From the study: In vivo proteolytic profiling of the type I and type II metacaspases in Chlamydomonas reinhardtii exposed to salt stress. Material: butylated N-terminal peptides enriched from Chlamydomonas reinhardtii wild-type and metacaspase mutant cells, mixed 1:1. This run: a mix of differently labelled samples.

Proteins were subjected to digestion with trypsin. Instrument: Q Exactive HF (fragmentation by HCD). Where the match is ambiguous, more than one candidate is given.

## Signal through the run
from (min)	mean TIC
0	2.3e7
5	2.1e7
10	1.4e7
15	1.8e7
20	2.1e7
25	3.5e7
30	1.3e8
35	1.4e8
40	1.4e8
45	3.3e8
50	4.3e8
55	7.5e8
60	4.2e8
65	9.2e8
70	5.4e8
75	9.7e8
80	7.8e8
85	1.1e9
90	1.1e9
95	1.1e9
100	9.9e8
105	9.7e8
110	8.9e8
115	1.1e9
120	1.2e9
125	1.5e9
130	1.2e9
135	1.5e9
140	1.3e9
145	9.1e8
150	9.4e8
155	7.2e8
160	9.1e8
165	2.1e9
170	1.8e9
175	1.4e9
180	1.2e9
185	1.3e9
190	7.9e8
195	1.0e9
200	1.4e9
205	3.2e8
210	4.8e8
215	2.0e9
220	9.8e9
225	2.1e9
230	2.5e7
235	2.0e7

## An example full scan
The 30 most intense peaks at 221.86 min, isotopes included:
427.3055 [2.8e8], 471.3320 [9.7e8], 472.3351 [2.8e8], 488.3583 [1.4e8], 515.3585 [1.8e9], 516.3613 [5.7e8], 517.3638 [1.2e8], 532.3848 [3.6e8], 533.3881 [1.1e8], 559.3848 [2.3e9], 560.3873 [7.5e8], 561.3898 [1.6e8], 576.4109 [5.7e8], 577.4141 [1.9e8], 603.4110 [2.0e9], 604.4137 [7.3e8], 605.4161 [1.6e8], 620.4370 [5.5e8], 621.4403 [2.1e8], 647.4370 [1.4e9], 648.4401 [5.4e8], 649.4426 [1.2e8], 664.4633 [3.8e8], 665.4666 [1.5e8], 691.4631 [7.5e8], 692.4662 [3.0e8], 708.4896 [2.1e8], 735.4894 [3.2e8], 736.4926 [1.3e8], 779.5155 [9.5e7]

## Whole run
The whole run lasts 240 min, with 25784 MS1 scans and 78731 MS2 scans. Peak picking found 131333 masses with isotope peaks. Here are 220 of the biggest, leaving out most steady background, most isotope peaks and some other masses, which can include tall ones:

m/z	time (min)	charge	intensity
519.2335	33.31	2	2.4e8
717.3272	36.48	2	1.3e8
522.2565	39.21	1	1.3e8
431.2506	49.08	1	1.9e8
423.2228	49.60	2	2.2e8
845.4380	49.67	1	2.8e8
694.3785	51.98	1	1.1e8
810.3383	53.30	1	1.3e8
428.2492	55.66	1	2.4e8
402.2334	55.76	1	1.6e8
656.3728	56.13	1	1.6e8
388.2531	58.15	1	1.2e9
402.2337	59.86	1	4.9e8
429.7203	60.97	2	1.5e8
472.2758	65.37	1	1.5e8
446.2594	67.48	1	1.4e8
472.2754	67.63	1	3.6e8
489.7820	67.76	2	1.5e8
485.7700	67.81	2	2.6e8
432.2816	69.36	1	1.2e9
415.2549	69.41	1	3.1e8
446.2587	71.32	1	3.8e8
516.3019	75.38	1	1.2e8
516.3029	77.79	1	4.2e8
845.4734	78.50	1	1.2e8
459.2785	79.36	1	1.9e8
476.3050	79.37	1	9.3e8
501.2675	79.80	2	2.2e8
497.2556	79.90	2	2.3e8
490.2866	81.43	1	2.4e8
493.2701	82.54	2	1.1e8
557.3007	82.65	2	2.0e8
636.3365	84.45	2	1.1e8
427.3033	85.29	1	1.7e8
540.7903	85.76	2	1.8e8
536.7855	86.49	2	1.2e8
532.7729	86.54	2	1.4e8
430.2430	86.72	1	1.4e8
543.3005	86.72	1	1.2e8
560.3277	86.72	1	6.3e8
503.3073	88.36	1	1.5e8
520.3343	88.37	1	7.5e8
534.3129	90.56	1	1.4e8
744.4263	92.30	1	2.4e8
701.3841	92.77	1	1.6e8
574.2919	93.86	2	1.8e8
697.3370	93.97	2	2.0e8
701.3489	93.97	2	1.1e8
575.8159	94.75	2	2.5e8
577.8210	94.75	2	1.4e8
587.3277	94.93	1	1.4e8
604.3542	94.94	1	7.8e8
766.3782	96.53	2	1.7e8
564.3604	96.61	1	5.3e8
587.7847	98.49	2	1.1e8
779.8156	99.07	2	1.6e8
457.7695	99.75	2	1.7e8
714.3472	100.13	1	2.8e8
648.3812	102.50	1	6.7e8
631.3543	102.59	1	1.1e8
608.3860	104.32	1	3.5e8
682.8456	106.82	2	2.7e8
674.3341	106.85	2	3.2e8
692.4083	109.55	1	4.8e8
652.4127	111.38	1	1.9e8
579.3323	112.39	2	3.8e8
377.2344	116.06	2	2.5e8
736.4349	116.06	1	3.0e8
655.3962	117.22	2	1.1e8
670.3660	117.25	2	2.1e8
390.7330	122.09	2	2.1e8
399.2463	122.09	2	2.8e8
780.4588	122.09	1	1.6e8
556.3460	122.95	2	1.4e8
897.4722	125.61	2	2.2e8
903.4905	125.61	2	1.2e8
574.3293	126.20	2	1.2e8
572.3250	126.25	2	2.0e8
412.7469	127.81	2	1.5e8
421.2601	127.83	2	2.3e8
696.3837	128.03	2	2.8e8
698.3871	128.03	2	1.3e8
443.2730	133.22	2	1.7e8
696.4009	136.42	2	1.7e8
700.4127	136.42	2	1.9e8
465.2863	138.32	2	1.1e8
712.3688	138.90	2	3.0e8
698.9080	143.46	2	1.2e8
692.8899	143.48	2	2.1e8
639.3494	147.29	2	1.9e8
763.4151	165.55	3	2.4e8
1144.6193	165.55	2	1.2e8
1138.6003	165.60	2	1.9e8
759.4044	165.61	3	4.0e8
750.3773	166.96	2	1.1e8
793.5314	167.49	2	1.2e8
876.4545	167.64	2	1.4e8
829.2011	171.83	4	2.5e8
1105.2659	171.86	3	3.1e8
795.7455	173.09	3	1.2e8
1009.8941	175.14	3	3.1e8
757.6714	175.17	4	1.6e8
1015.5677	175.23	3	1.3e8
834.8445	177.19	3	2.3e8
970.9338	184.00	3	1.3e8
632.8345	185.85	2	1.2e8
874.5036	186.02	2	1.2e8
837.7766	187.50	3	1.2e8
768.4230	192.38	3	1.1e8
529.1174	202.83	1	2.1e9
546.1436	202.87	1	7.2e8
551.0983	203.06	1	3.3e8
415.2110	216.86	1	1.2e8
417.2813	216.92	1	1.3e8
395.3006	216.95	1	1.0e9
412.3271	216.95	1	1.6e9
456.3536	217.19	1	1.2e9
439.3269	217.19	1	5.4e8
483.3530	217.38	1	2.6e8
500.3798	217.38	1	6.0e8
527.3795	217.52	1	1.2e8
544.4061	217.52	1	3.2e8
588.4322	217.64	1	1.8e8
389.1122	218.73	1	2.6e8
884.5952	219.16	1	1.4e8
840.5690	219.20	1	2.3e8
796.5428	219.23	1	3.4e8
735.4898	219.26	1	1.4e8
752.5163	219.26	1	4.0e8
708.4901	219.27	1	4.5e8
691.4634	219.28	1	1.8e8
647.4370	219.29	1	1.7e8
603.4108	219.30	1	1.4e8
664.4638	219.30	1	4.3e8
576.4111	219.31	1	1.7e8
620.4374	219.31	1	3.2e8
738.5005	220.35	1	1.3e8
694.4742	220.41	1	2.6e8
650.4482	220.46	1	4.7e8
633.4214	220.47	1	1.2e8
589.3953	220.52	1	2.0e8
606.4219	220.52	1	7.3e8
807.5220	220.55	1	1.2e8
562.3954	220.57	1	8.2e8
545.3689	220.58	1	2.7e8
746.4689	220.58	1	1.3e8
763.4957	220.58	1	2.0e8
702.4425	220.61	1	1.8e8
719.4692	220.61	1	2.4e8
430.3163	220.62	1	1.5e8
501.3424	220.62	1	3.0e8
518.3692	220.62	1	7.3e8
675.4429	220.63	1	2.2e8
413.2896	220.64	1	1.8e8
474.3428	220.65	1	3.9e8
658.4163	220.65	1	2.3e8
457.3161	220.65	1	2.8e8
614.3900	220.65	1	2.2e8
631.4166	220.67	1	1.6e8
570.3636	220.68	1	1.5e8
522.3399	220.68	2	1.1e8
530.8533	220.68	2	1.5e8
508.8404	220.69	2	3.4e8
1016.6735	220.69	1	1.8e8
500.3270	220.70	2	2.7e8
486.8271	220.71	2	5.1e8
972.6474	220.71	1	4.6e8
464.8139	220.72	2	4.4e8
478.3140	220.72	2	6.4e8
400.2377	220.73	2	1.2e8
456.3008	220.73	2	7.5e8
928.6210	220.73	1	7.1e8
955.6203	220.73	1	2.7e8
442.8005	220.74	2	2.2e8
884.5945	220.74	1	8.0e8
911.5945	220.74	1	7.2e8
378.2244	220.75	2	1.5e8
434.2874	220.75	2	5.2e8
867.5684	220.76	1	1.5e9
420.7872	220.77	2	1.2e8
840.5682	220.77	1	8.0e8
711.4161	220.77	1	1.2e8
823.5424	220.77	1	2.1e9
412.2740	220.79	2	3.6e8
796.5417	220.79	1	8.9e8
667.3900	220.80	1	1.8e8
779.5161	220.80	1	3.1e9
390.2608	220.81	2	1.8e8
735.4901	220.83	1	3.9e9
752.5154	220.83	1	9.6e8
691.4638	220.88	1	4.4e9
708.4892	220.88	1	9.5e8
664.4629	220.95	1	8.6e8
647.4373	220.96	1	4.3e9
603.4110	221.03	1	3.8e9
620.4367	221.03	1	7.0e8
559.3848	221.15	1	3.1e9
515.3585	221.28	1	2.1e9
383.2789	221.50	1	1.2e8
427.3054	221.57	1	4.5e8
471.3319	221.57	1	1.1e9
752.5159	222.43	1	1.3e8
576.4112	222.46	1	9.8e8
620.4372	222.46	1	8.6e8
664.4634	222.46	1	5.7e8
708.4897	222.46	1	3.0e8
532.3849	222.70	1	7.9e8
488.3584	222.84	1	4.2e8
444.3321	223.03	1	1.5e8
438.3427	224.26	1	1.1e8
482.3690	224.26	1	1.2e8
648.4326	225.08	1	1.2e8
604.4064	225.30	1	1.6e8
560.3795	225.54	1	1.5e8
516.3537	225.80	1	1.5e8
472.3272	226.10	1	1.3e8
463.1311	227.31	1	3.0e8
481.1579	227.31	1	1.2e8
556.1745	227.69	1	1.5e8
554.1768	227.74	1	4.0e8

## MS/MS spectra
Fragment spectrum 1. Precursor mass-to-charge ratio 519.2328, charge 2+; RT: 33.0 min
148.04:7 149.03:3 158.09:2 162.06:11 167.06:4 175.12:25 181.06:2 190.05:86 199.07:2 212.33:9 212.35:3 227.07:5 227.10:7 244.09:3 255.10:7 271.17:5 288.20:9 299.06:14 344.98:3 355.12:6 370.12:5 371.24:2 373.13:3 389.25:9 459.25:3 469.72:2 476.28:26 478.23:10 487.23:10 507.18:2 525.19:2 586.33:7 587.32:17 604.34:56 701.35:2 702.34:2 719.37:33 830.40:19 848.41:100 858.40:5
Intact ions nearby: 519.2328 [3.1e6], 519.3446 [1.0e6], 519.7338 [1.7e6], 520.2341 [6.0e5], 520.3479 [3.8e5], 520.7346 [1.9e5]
Peak labels: 175.12 (y1+ +R) | 288.20 (y2+ +I) | 389.25 (y3+ +T) | 476.28 (y4+ +S) | 604.34 (y5+ +Q) | 719.37 (y6+ +D) | 848.41 (y7+ +E) | 190.05 (b1+ +[Acetyl]-M[Oxidation]) | 158.09 (y1-NH3+) | 371.24 (y3-H2O+) | 459.25 (y4-NH3+) | 586.33 (y5-H2O+) | 587.32 (y5-NH3+) | 701.35 (y6-H2O+) | 702.34 (y6-NH3+) | 830.40 (y7-H2O+) | 255.10 (b2-CH4SO+) | 370.12 (b3-CH4SO+) | 162.06 (a1+) | 487.23 (p-CH4SO++) | 244.09 (internal DQ) | 355.12 (internal EDQ-H2O) | 373.13 (internal EDQ)
Candidate: [Acetyl]-M[Oxidation]EDQSTIR
Confidence in the match: very strong
Lower-ranked matches: none found

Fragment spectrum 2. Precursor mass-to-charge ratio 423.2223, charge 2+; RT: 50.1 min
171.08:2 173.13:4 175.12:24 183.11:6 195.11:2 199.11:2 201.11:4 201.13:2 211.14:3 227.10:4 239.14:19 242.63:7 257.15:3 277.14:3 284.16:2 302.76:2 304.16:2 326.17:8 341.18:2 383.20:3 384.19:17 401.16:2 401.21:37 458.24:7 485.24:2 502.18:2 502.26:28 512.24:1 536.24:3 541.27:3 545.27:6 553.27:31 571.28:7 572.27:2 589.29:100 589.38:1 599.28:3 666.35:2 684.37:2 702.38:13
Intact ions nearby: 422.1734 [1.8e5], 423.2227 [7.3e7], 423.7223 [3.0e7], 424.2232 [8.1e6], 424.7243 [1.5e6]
Peak labels: 175.12 (y1+ +R) | 304.16 (y2+ +E) | 401.21 (y3+ +P) | 502.26 (y4+ +T) | 589.29 (y5+ +S) | 702.38 (y6+ +I) | 257.15 (b2+ +[Acetyl]-TI) | 384.19 (y3-NH3+) | 485.24 (y4-NH3+) | 242.63 (y4-H2O++) | 571.28 (y5-H2O+) | 684.37 (y6-H2O+) | 239.14 (b2-H2O+) | 326.17 (b3-H2O+) | 199.11 (internal TP) | 227.10 (internal PE)
Candidate: [Acetyl]-TISTPER
Confidence in the match: very strong
Lower-ranked matches: none found

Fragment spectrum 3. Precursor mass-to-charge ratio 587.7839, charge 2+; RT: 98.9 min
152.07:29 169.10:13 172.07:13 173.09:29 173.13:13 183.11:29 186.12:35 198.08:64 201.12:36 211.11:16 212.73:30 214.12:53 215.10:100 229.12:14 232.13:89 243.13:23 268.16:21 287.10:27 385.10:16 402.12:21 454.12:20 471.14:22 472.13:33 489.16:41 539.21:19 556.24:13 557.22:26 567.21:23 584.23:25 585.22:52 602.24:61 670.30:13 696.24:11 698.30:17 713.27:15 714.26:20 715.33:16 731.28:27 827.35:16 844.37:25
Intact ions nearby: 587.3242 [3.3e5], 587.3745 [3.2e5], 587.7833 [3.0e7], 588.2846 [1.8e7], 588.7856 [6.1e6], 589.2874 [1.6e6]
Peak labels: 232.13 (y2+ +NV) | 201.12 (b2+ +IS) | 602.24 (b6+) | 844.37 (b8+ +IE) | 214.12 (y2-H2O+) | 215.10 (y2-NH3+) | 183.11 (b2-H2O+) | 584.23 (b6-H2O+) | 585.22 (b6-NH3+) | 698.30 (b7-NH3+) | 173.13 (a2+) | 172.07 (internal NG) | 229.12 (internal DI) | 243.13 (internal IE) | 287.10 (internal DNG) | 402.12 (internal DNGD)
Candidate: ISDNGDIEVNV
Confidence in the match: very strong
Lower-ranked matches: none found

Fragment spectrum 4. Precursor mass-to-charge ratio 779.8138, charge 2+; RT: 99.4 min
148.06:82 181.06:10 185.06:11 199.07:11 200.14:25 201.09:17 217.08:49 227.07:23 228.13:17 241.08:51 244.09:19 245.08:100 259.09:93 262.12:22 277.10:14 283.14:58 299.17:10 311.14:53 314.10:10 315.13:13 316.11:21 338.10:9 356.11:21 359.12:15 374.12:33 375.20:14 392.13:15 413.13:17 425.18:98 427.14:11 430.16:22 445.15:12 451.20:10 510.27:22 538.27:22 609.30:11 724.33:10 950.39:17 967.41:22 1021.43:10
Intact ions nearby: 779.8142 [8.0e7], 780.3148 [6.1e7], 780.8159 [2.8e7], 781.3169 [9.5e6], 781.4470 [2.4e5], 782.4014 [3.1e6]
Peak labels: 148.06 (y1+ +E) | 277.10 (y2+ +E) | 392.13 (y3+ +D) | 311.14 (b2+ +YF) | 425.18 (b3+ +N) | 538.27 (b4+ +I) | 609.30 (b5+ +A) | 724.33 (b6+ +D) | 967.41 (b8+ +NE) | 259.09 (y2-H2O+) | 374.12 (y3-H2O+) | 950.39 (b8-NH3+) | 1021.43 (b9-NH3+) | 283.14 (a2+) | 510.27 (a4+) | 200.14 (internal NI-CO) | 201.09 (internal EA) | 217.08 (internal ED-CO) | 227.07 (internal ED-H2O) | 228.13 (internal NI) | 244.09 (internal NE) | 245.08 (internal ED) | 262.12 (internal FN) | 299.17 (internal NIA) | 315.13 (internal NEA) | 316.11 (internal AED) | 359.12 (internal DNE) | 375.20 (internal FNI) | 430.16 (internal ADNE) | 445.15 (internal EAED)
Candidate: YFNIADNEAEDEE
Confidence in the match: very strong
Lower-ranked matches: none found

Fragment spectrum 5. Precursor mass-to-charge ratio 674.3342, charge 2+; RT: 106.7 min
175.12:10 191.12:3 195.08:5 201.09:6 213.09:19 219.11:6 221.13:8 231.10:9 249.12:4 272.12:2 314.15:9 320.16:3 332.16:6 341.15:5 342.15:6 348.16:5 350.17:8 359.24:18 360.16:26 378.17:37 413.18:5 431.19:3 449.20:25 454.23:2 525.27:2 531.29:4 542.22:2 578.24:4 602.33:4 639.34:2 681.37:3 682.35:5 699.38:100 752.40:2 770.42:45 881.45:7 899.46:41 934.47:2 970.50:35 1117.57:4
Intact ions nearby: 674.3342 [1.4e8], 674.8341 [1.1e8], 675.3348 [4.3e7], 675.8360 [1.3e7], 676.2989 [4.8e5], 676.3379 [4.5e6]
Peak labels: 175.12 (y1+ +R) | 359.24 (y3+ +LA) | 531.29 (y5+ +GD) | 602.33 (y6+ +A) | 699.38 (y7+ +P) | 770.42 (y8+ +A) | 899.46 (y9+ +E) | 970.50 (y10+ +A) | 1117.57 (y11+ +F) | 231.10 (b2+ +[Acetyl]-ST) | 378.17 (b3+ +F) | 449.20 (b4+ +A) | 578.24 (b5+ +E) | 681.37 (y7-H2O+) | 682.35 (y7-NH3+) | 752.40 (y8-H2O+) | 881.45 (y9-H2O+) | 213.09 (b2-H2O+) | 360.16 (b3-H2O+) | 431.19 (b4-H2O+) | 350.17 (a3+) | 191.12 (internal FA-CO) | 201.09 (internal AE) | 219.11 (internal FA) | 221.13 (internal TF-CO) | 249.12 (internal TF) | 320.16 (internal TFA) | 341.15 (internal PAGD) | 348.16 (internal FAE) | 454.23 (internal PAGDL) | 525.27 (internal PAGDLA)
Candidate: [Acetyl]-STFAEAPAGDLAR
Confidence in the match: very strong
Lower-ranked matches: none found

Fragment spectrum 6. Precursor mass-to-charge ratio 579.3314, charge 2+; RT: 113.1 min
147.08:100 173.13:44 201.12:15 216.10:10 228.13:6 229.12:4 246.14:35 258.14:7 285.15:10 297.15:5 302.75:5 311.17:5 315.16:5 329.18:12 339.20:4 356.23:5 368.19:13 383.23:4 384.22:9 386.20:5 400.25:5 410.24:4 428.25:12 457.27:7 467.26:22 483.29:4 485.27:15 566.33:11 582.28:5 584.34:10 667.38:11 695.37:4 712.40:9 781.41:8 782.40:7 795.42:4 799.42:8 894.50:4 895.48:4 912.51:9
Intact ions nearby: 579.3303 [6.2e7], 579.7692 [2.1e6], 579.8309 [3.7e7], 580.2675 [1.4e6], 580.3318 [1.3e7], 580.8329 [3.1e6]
Peak labels: 147.08 (y1+ +Q) | 246.14 (y2+ +V) | 201.12 (b2+ +TV) | 258.14 (b3+ +G) | 329.18 (b4+ +A) | 386.20 (b5+ +G) | 485.27 (b6+ +V) | 584.34 (b7+ +V) | 799.42 (b9+ +TN) | 912.51 (b10+ +I) | 228.13 (y2-H2O+) | 229.12 (y2-NH3+) | 311.17 (b4-H2O+) | 368.19 (b5-H2O+) | 467.26 (b6-H2O+) | 566.33 (b7-H2O+) | 667.38 (b8-H2O+) | 781.41 (b9-H2O+) | 782.40 (b9-NH3+) | 894.50 (b10-H2O+) | 895.48 (b10-NH3+) | 173.13 (a2+) | 457.27 (a6+) | 216.10 (internal TN) | 285.15 (internal VGAG) | 297.15 (internal VTN-H2O) | 315.16 (internal VTN) | 428.25 (internal VTNI)
Candidate: TVGAGVVTNIVQ
Confidence in the match: very strong
Lower-ranked matches: none found

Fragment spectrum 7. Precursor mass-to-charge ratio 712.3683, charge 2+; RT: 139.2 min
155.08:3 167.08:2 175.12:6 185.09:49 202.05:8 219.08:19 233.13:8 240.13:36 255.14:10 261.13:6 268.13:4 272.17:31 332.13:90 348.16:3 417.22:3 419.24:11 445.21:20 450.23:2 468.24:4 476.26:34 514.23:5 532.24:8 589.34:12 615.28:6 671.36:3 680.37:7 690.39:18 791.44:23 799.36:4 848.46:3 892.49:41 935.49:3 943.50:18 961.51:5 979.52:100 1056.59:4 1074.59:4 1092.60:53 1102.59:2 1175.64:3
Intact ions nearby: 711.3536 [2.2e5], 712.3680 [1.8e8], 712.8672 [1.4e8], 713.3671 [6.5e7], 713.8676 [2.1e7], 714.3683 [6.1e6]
Peak labels: 175.12 (y1+ +R) | 272.17 (y2+ +P) | 419.24 (y3+ +F) | 476.26 (y4+ +G) | 589.34 (y5+ +I) | 690.39 (y6+ +T) | 791.44 (y7+ +T) | 892.49 (y8+ +T) | 979.52 (y9+ +S) | 1092.60 (y10+ +L) | 185.09 (b2+ +[Acetyl]-AA) | 332.13 (b3+ +M[Oxidation]) | 445.21 (b4+ +L) | 532.24 (b5+ +S) | 255.14 (y2-NH3+) | 961.51 (y9-H2O+) | 1074.59 (y10-H2O+) | 1175.64 (y11-CH4SO+) | 167.08 (b2-H2O+) | 268.13 (b3-CH4SO+) | 468.24 (b5-CH4SO+) | 514.23 (b5-H2O+) | 615.28 (b6-H2O+) | 417.22 (a4+) | 680.37 (p-CH4SO++) | 219.08 (internal AM[Oxidation]) | 233.13 (internal M[Oxidation]L-CO) | 261.13 (internal M[Oxidation]L) | 348.16 (internal M[Oxidation]LS)
Candidate: [Acetyl]-AAM[Oxidation]LSTTTIGFPR
Confidence in the match: very strong
Lower-ranked matches: none found

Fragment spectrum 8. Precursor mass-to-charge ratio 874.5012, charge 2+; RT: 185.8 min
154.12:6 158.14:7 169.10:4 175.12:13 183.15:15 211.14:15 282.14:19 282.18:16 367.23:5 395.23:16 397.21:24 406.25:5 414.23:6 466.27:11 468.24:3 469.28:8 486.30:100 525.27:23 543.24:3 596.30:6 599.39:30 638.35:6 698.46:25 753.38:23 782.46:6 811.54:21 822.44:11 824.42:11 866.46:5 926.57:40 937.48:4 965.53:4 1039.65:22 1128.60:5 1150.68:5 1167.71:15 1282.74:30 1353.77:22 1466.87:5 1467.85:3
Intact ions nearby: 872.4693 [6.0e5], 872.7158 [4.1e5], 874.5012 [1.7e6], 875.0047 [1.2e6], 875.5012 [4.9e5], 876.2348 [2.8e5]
Peak labels: 175.12 (y1+ +R) | 486.30 (y4+ +PTI) | 599.39 (y5+ +I) | 698.46 (y6+ +V) | 811.54 (y7+ +I) | 926.57 (y8+ +D) | 1039.65 (y9+ +L) | 1167.71 (y10+ +Q) | 1282.74 (y11+ +D) | 1353.77 (y12+ +A) | 1466.87 (y13+ +L) | 782.46 (y14++ +P) | 282.14 (b3+ +[Acetyl]-AAP) | 395.23 (b4+ +L) | 466.27 (b5+ +A) | 822.44 (b8+ +DQL) | 469.28 (y4-NH3+) | 1150.68 (y10-NH3+) | 367.23 (a4+) | 169.10 (internal AP) | 183.15 (internal PL-CO) | 211.14 (internal PL) | 282.18 (internal APL) | 397.21 (internal PLAD) | 525.27 (internal PLADQ) | 638.35 (internal PLADQL)
Candidate: [Acetyl]-AAPLADQLDIVIPTIR
Confidence in the match: very strong
Lower-ranked matches: none found

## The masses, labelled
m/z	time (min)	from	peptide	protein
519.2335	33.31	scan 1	[Acetyl]-M[Oxidation]EDQSTIR	GBP1
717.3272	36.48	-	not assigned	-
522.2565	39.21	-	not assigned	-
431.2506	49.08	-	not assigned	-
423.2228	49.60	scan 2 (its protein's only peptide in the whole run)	[Acetyl]-TISTPER	psaA (rests on one peptide)
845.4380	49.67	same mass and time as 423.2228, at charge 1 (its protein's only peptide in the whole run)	[Acetyl]-TISTPER	psaA (rests on one peptide)
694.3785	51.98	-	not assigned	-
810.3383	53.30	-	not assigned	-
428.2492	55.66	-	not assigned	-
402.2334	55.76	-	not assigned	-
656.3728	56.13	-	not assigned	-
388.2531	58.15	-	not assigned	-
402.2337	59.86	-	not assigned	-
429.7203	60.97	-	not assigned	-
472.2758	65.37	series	likely an ethoxylated polymer, one of a series 44.026 Da apart in neutral mass	-
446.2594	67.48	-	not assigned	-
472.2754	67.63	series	likely an ethoxylated polymer, one of a series 44.026 Da apart in neutral mass	-
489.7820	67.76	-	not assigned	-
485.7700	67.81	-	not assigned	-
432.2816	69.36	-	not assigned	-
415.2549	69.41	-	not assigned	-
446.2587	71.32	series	likely an ethoxylated polymer, one of a series 44.026 Da apart in neutral mass	-
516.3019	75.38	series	likely an ethoxylated polymer, one of a series 44.026 Da apart in neutral mass	-
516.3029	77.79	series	likely an ethoxylated polymer, one of a series 44.026 Da apart in neutral mass	-
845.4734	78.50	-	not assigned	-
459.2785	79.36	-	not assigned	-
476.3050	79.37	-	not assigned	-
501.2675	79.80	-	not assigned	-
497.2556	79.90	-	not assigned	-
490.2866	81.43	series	likely an ethoxylated polymer, one of a series 44.026 Da apart in neutral mass	-
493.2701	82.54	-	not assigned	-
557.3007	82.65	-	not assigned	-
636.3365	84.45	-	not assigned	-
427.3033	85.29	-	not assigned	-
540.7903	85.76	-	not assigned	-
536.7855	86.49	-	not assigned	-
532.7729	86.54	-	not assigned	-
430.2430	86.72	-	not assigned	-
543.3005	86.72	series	likely an ethoxylated polymer, one of a series 44.026 Da apart in neutral mass	-
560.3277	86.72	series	likely an ethoxylated polymer, one of a series 44.026 Da apart in neutral mass	-
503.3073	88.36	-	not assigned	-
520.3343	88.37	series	likely an ethoxylated polymer, one of a series 44.026 Da apart in neutral mass	-
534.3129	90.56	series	likely an ethoxylated polymer, one of a series 44.026 Da apart in neutral mass	-
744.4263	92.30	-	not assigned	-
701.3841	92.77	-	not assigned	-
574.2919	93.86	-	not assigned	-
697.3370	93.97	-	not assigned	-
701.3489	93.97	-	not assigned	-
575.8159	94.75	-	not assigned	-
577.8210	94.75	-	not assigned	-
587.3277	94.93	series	likely an ethoxylated polymer, one of a series 44.026 Da apart in neutral mass	-
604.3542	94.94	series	likely an ethoxylated polymer, one of a series 44.026 Da apart in neutral mass	-
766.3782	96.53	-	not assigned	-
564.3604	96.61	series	likely an ethoxylated polymer, one of a series 44.026 Da apart in neutral mass	-
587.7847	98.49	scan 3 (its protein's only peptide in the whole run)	ISDNGDIEVNV	Uncharacterized protein (A8I9I9) (rests on one peptide)
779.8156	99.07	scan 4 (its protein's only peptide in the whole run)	YFNIADNEAEDEE	Large ribosomal subunit protein eL22 (A8JI94) (rests on one peptide)
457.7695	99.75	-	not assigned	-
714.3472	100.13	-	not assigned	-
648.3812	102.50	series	likely an ethoxylated polymer, one of a series 44.026 Da apart in neutral mass	-
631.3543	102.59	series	likely an ethoxylated polymer, one of a series 44.026 Da apart in neutral mass	-
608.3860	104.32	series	likely an ethoxylated polymer, one of a series 44.026 Da apart in neutral mass	-
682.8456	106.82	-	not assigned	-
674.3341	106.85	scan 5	[Acetyl]-STFAEAPAGDLAR	CYC1
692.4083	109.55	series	likely an ethoxylated polymer, one of a series 44.026 Da apart in neutral mass	-
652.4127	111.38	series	likely an ethoxylated polymer, one of a series 44.026 Da apart in neutral mass	-
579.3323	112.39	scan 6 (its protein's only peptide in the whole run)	TVGAGVVTNIVQ	tufA (rests on one peptide)
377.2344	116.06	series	likely an ethoxylated polymer, one of a series 44.026 Da apart in neutral mass	-
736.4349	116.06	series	likely an ethoxylated polymer, one of a series 44.026 Da apart in neutral mass	-
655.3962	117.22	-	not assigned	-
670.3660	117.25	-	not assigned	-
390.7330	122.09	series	likely an ethoxylated polymer, one of a series 44.026 Da apart in neutral mass	-
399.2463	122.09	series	likely an ethoxylated polymer, one of a series 44.026 Da apart in neutral mass	-
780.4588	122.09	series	likely an ethoxylated polymer, one of a series 44.026 Da apart in neutral mass	-
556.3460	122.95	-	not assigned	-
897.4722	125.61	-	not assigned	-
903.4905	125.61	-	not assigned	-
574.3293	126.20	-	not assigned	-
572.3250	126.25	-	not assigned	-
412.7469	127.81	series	likely an ethoxylated polymer, one of a series 44.026 Da apart in neutral mass	-
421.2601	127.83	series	likely an ethoxylated polymer, one of a series 44.026 Da apart in neutral mass	-
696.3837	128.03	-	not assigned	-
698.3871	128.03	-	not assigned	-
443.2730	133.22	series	likely an ethoxylated polymer, one of a series 44.026 Da apart in neutral mass	-
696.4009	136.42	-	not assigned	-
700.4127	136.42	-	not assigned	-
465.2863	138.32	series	likely an ethoxylated polymer, one of a series 44.026 Da apart in neutral mass	-
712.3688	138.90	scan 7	[Acetyl]-AAM[Oxidation]LSTTTIGFPR	5-methyltetrahydropteroyltriglutamate--homocysteine S-methyltransferase (A8JH37)
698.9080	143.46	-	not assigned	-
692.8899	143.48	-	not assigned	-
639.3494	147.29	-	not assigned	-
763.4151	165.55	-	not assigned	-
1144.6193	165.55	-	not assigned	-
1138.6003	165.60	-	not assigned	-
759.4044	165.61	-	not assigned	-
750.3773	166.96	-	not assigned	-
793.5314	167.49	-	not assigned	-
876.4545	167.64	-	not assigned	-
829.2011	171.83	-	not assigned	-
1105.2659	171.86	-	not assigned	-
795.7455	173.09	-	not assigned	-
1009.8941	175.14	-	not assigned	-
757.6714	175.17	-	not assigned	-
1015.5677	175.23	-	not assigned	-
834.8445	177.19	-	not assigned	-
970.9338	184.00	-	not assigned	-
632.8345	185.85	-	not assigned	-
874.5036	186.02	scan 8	[Acetyl]-AAPLADQLDIVIPTIR	EZY11
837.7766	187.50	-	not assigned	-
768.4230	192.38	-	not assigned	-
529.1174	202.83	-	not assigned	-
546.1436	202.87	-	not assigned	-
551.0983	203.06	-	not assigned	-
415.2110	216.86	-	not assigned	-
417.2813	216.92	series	likely an ethoxylated polymer, one of a series 44.026 Da apart in neutral mass	-
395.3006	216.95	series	likely an ethoxylated polymer, one of a series 44.026 Da apart in neutral mass	-
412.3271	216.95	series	likely an ethoxylated polymer, one of a series 44.026 Da apart in neutral mass	-
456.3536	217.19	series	likely an ethoxylated polymer, one of a series 44.026 Da apart in neutral mass	-
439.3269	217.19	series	likely an ethoxylated polymer, one of a series 44.026 Da apart in neutral mass	-
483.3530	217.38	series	likely an ethoxylated polymer, one of a series 44.026 Da apart in neutral mass	-
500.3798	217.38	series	likely an ethoxylated polymer, one of a series 44.026 Da apart in neutral mass	-
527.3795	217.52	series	likely an ethoxylated polymer, one of a series 44.026 Da apart in neutral mass	-
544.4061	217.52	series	likely an ethoxylated polymer, one of a series 44.026 Da apart in neutral mass	-
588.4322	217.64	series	likely an ethoxylated polymer, one of a series 44.026 Da apart in neutral mass	-
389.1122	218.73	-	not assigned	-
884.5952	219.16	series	likely an ethoxylated polymer, one of a series 44.026 Da apart in neutral mass	-
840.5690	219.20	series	likely an ethoxylated polymer, one of a series 44.026 Da apart in neutral mass	-
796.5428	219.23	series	likely an ethoxylated polymer, one of a series 44.026 Da apart in neutral mass	-
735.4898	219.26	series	likely an ethoxylated polymer, one of a series 44.026 Da apart in neutral mass	-
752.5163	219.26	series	likely an ethoxylated polymer, one of a series 44.026 Da apart in neutral mass	-
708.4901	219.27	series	likely an ethoxylated polymer, one of a series 44.026 Da apart in neutral mass	-
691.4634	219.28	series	likely an ethoxylated polymer, one of a series 44.026 Da apart in neutral mass	-
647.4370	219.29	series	likely an ethoxylated polymer, one of a series 44.026 Da apart in neutral mass	-
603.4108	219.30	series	likely an ethoxylated polymer, one of a series 44.026 Da apart in neutral mass	-
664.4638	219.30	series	likely an ethoxylated polymer, one of a series 44.026 Da apart in neutral mass	-
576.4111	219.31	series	likely an ethoxylated polymer, one of a series 44.026 Da apart in neutral mass	-
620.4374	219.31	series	likely an ethoxylated polymer, one of a series 44.026 Da apart in neutral mass	-
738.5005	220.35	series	likely an ethoxylated polymer, one of a series 44.026 Da apart in neutral mass	-
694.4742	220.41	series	likely an ethoxylated polymer, one of a series 44.026 Da apart in neutral mass	-
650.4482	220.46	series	likely an ethoxylated polymer, one of a series 44.026 Da apart in neutral mass	-
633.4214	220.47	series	likely an ethoxylated polymer, one of a series 44.026 Da apart in neutral mass	-
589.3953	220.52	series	likely an ethoxylated polymer, one of a series 44.026 Da apart in neutral mass	-
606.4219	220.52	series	likely an ethoxylated polymer, one of a series 44.026 Da apart in neutral mass	-
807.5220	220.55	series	likely an ethoxylated polymer, one of a series 44.026 Da apart in neutral mass	-
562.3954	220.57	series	likely an ethoxylated polymer, one of a series 44.026 Da apart in neutral mass	-
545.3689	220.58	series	likely an ethoxylated polymer, one of a series 44.026 Da apart in neutral mass	-
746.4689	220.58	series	likely an ethoxylated polymer, one of a series 44.026 Da apart in neutral mass	-
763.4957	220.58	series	likely an ethoxylated polymer, one of a series 44.026 Da apart in neutral mass	-
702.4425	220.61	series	likely an ethoxylated polymer, one of a series 44.026 Da apart in neutral mass	-
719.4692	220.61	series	likely an ethoxylated polymer, one of a series 44.026 Da apart in neutral mass	-
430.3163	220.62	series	likely an ethoxylated polymer, one of a series 44.026 Da apart in neutral mass	-
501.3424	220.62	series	likely an ethoxylated polymer, one of a series 44.026 Da apart in neutral mass	-
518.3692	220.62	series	likely an ethoxylated polymer, one of a series 44.026 Da apart in neutral mass	-
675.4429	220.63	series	likely an ethoxylated polymer, one of a series 44.026 Da apart in neutral mass	-
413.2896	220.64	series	likely an ethoxylated polymer, one of a series 44.026 Da apart in neutral mass	-
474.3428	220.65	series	likely an ethoxylated polymer, one of a series 44.026 Da apart in neutral mass	-
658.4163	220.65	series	likely an ethoxylated polymer, one of a series 44.026 Da apart in neutral mass	-
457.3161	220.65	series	likely an ethoxylated polymer, one of a series 44.026 Da apart in neutral mass	-
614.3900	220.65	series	likely an ethoxylated polymer, one of a series 44.026 Da apart in neutral mass	-
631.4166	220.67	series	likely an ethoxylated polymer, one of a series 44.026 Da apart in neutral mass	-
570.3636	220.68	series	likely an ethoxylated polymer, one of a series 44.026 Da apart in neutral mass	-
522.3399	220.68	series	likely an ethoxylated polymer, one of a series 44.026 Da apart in neutral mass	-
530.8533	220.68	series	likely an ethoxylated polymer, one of a series 44.026 Da apart in neutral mass	-
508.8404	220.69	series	likely an ethoxylated polymer, one of a series 44.026 Da apart in neutral mass	-
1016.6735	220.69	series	likely an ethoxylated polymer, one of a series 44.026 Da apart in neutral mass	-
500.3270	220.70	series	likely an ethoxylated polymer, one of a series 44.026 Da apart in neutral mass	-
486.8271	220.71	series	likely an ethoxylated polymer, one of a series 44.026 Da apart in neutral mass	-
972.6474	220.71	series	likely an ethoxylated polymer, one of a series 44.026 Da apart in neutral mass	-
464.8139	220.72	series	likely an ethoxylated polymer, one of a series 44.026 Da apart in neutral mass	-
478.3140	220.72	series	likely an ethoxylated polymer, one of a series 44.026 Da apart in neutral mass	-
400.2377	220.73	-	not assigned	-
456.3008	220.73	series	likely an ethoxylated polymer, one of a series 44.026 Da apart in neutral mass	-
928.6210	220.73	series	likely an ethoxylated polymer, one of a series 44.026 Da apart in neutral mass	-
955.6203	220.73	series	likely an ethoxylated polymer, one of a series 44.026 Da apart in neutral mass	-
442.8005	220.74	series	likely an ethoxylated polymer, one of a series 44.026 Da apart in neutral mass	-
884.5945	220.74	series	likely an ethoxylated polymer, one of a series 44.026 Da apart in neutral mass	-
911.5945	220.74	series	likely an ethoxylated polymer, one of a series 44.026 Da apart in neutral mass	-
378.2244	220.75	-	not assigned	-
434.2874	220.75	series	likely an ethoxylated polymer, one of a series 44.026 Da apart in neutral mass	-
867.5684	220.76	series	likely an ethoxylated polymer, one of a series 44.026 Da apart in neutral mass	-
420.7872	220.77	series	likely an ethoxylated polymer, one of a series 44.026 Da apart in neutral mass	-
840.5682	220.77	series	likely an ethoxylated polymer, one of a series 44.026 Da apart in neutral mass	-
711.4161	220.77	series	likely an ethoxylated polymer, one of a series 44.026 Da apart in neutral mass	-
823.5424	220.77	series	likely an ethoxylated polymer, one of a series 44.026 Da apart in neutral mass	-
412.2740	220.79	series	likely an ethoxylated polymer, one of a series 44.026 Da apart in neutral mass	-
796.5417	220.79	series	likely an ethoxylated polymer, one of a series 44.026 Da apart in neutral mass	-
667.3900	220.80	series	likely an ethoxylated polymer, one of a series 44.026 Da apart in neutral mass	-
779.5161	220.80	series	likely an ethoxylated polymer, one of a series 44.026 Da apart in neutral mass	-
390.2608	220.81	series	likely an ethoxylated polymer, one of a series 44.026 Da apart in neutral mass	-
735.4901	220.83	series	likely an ethoxylated polymer, one of a series 44.026 Da apart in neutral mass	-
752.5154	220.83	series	likely an ethoxylated polymer, one of a series 44.026 Da apart in neutral mass	-
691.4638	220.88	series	likely an ethoxylated polymer, one of a series 44.026 Da apart in neutral mass	-
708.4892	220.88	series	likely an ethoxylated polymer, one of a series 44.026 Da apart in neutral mass	-
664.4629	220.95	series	likely an ethoxylated polymer, one of a series 44.026 Da apart in neutral mass	-
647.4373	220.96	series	likely an ethoxylated polymer, one of a series 44.026 Da apart in neutral mass	-
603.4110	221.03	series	likely an ethoxylated polymer, one of a series 44.026 Da apart in neutral mass	-
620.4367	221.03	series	likely an ethoxylated polymer, one of a series 44.026 Da apart in neutral mass	-
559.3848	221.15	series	likely an ethoxylated polymer, one of a series 44.026 Da apart in neutral mass	-
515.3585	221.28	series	likely an ethoxylated polymer, one of a series 44.026 Da apart in neutral mass	-
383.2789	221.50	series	likely an ethoxylated polymer, one of a series 44.026 Da apart in neutral mass	-
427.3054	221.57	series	likely an ethoxylated polymer, one of a series 44.026 Da apart in neutral mass	-
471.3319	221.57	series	likely an ethoxylated polymer, one of a series 44.026 Da apart in neutral mass	-
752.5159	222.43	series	likely an ethoxylated polymer, one of a series 44.026 Da apart in neutral mass	-
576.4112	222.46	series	likely an ethoxylated polymer, one of a series 44.026 Da apart in neutral mass	-
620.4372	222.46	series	likely an ethoxylated polymer, one of a series 44.026 Da apart in neutral mass	-
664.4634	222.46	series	likely an ethoxylated polymer, one of a series 44.026 Da apart in neutral mass	-
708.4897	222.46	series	likely an ethoxylated polymer, one of a series 44.026 Da apart in neutral mass	-
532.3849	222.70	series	likely an ethoxylated polymer, one of a series 44.026 Da apart in neutral mass	-
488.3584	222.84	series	likely an ethoxylated polymer, one of a series 44.026 Da apart in neutral mass	-
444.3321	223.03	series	likely an ethoxylated polymer, one of a series 44.026 Da apart in neutral mass	-
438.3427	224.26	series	likely an ethoxylated polymer, one of a series 44.026 Da apart in neutral mass	-
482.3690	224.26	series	likely an ethoxylated polymer, one of a series 44.026 Da apart in neutral mass	-
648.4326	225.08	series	likely an ethoxylated polymer, one of a series 44.026 Da apart in neutral mass	-
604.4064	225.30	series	likely an ethoxylated polymer, one of a series 44.026 Da apart in neutral mass	-
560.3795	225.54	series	likely an ethoxylated polymer, one of a series 44.026 Da apart in neutral mass	-
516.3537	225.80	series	likely an ethoxylated polymer, one of a series 44.026 Da apart in neutral mass	-
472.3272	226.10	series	likely an ethoxylated polymer, one of a series 44.026 Da apart in neutral mass	-
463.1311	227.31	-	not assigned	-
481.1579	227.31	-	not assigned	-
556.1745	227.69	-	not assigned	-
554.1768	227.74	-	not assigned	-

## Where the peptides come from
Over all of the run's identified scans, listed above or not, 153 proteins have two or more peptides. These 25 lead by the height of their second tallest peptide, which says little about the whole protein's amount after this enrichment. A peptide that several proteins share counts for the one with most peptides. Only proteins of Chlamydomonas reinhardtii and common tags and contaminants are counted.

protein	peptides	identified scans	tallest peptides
Methyltransferase (CHLRE_12g500500v5, A0A2K3D3B1)	2	7	7.5e7 2.5e7
Flagellar associated protein (CHLRE_02g081050v5, A0A2K3E0J7)	2	7	2.2e7 7.8e6
Aspartate aminotransferase (CHLRE_09g387726v5, A8J129)	3	5	1.6e7 6.6e6 6.8e5
Small ribosomal subunit protein eS19 (CHLRE_02g106600v5, A8I403)	2	5	1.5e7 6.0e6
Uncharacterized protein (CHLRE_07g344900v5, A0A2K3DKV6)	4	7	5.9e6 4.6e6 3.1e6
assimilatory sulfite reductase (ferredoxin) (CHLRE_16g693202v5, A0A2K3CSG3)	3	7	3.5e7 4.6e6 2.2e6
Uncharacterized protein (CHLRE_17g734500v5, A8IW47)	3	6	5.0e7 4.5e6 0
Uncharacterized protein (CHLRE_10g436550v5, A0A2K3DA85)	4	10	7.6e6 3.9e6 1.0e6
RRM domain-containing protein (CHLRE_10g462250v5, A0A2K3DBZ4)	2	8	7.4e6 3.4e6
threonine--tRNA ligase (CHLRE_06g273300v5, A0A2K3DNH7)	2	4	1.4e7 3.2e6
tRNA ligase phosphodiesterase domain-containing protein (CHLRE_07g352800v5, A0A2K3DLH3)	3	9	3.4e6 3.1e6 2.5e5
Albumin (ALB, P02769, Bos taurus), a common contaminant	5	11	3.1e6 2.9e6 1.5e6
Chlorophyll a-b binding protein, chloroplastic (LhcII-1.3, Q93WL4)	4	6	2.4e6 2.2e6 9.2e5
Syntaxin 6 (CHLRE_06g290100v5, Q8S4W5)	2	6	2.1e6 2.1e6
C2H2-type domain-containing protein (CHLRE_03g152150v5, A8J2L0)	2	4	1.5e7 1.9e6
FACT complex subunit SSRP1 (CHLRE_01g029450v5, A0A2K3E6M5)	2	2	3.2e6 1.8e6
Uncharacterized protein (CHLRE_06g270750v5, A0A2K3DND3)	2	2	3.0e6 1.7e6
GrpE protein homolog (CHLRE_14g632000v5, A0A2K3CYR7)	5	9	3.1e6 1.6e6 7.2e5
Gbp1p (GBP1, Q39568)	2	5	2.4e8 1.5e6
Uncharacterized protein (CHLRE_07g331750v5, A8IGZ3)	2	3	1.4e7 1.4e6
Uncharacterized protein (CHLRE_05g248100v5, A0A2K3DS08)	3	10	2.5e6 1.3e6 6.1e5
Photosystem I reaction center subunit II, chloroplastic (psaD, Q39615)	2	3	4.4e7 1.3e6
Uncharacterized protein (CHLRE_17g735350v5, A0A2K3CRC2)	2	2	1.3e7 1.3e6
5-methyltetrahydropteroyltriglutamate--homocysteine S-methyltransferase (CHLRE_03g180750v5, A8JH37)	3	11	3.0e8 1.2e6 3.7e5
Oxygen-evolving enhancer protein 2, chloroplastic (PSBP, P11471)	3	9	1.6e7 1.2e6 3.5e5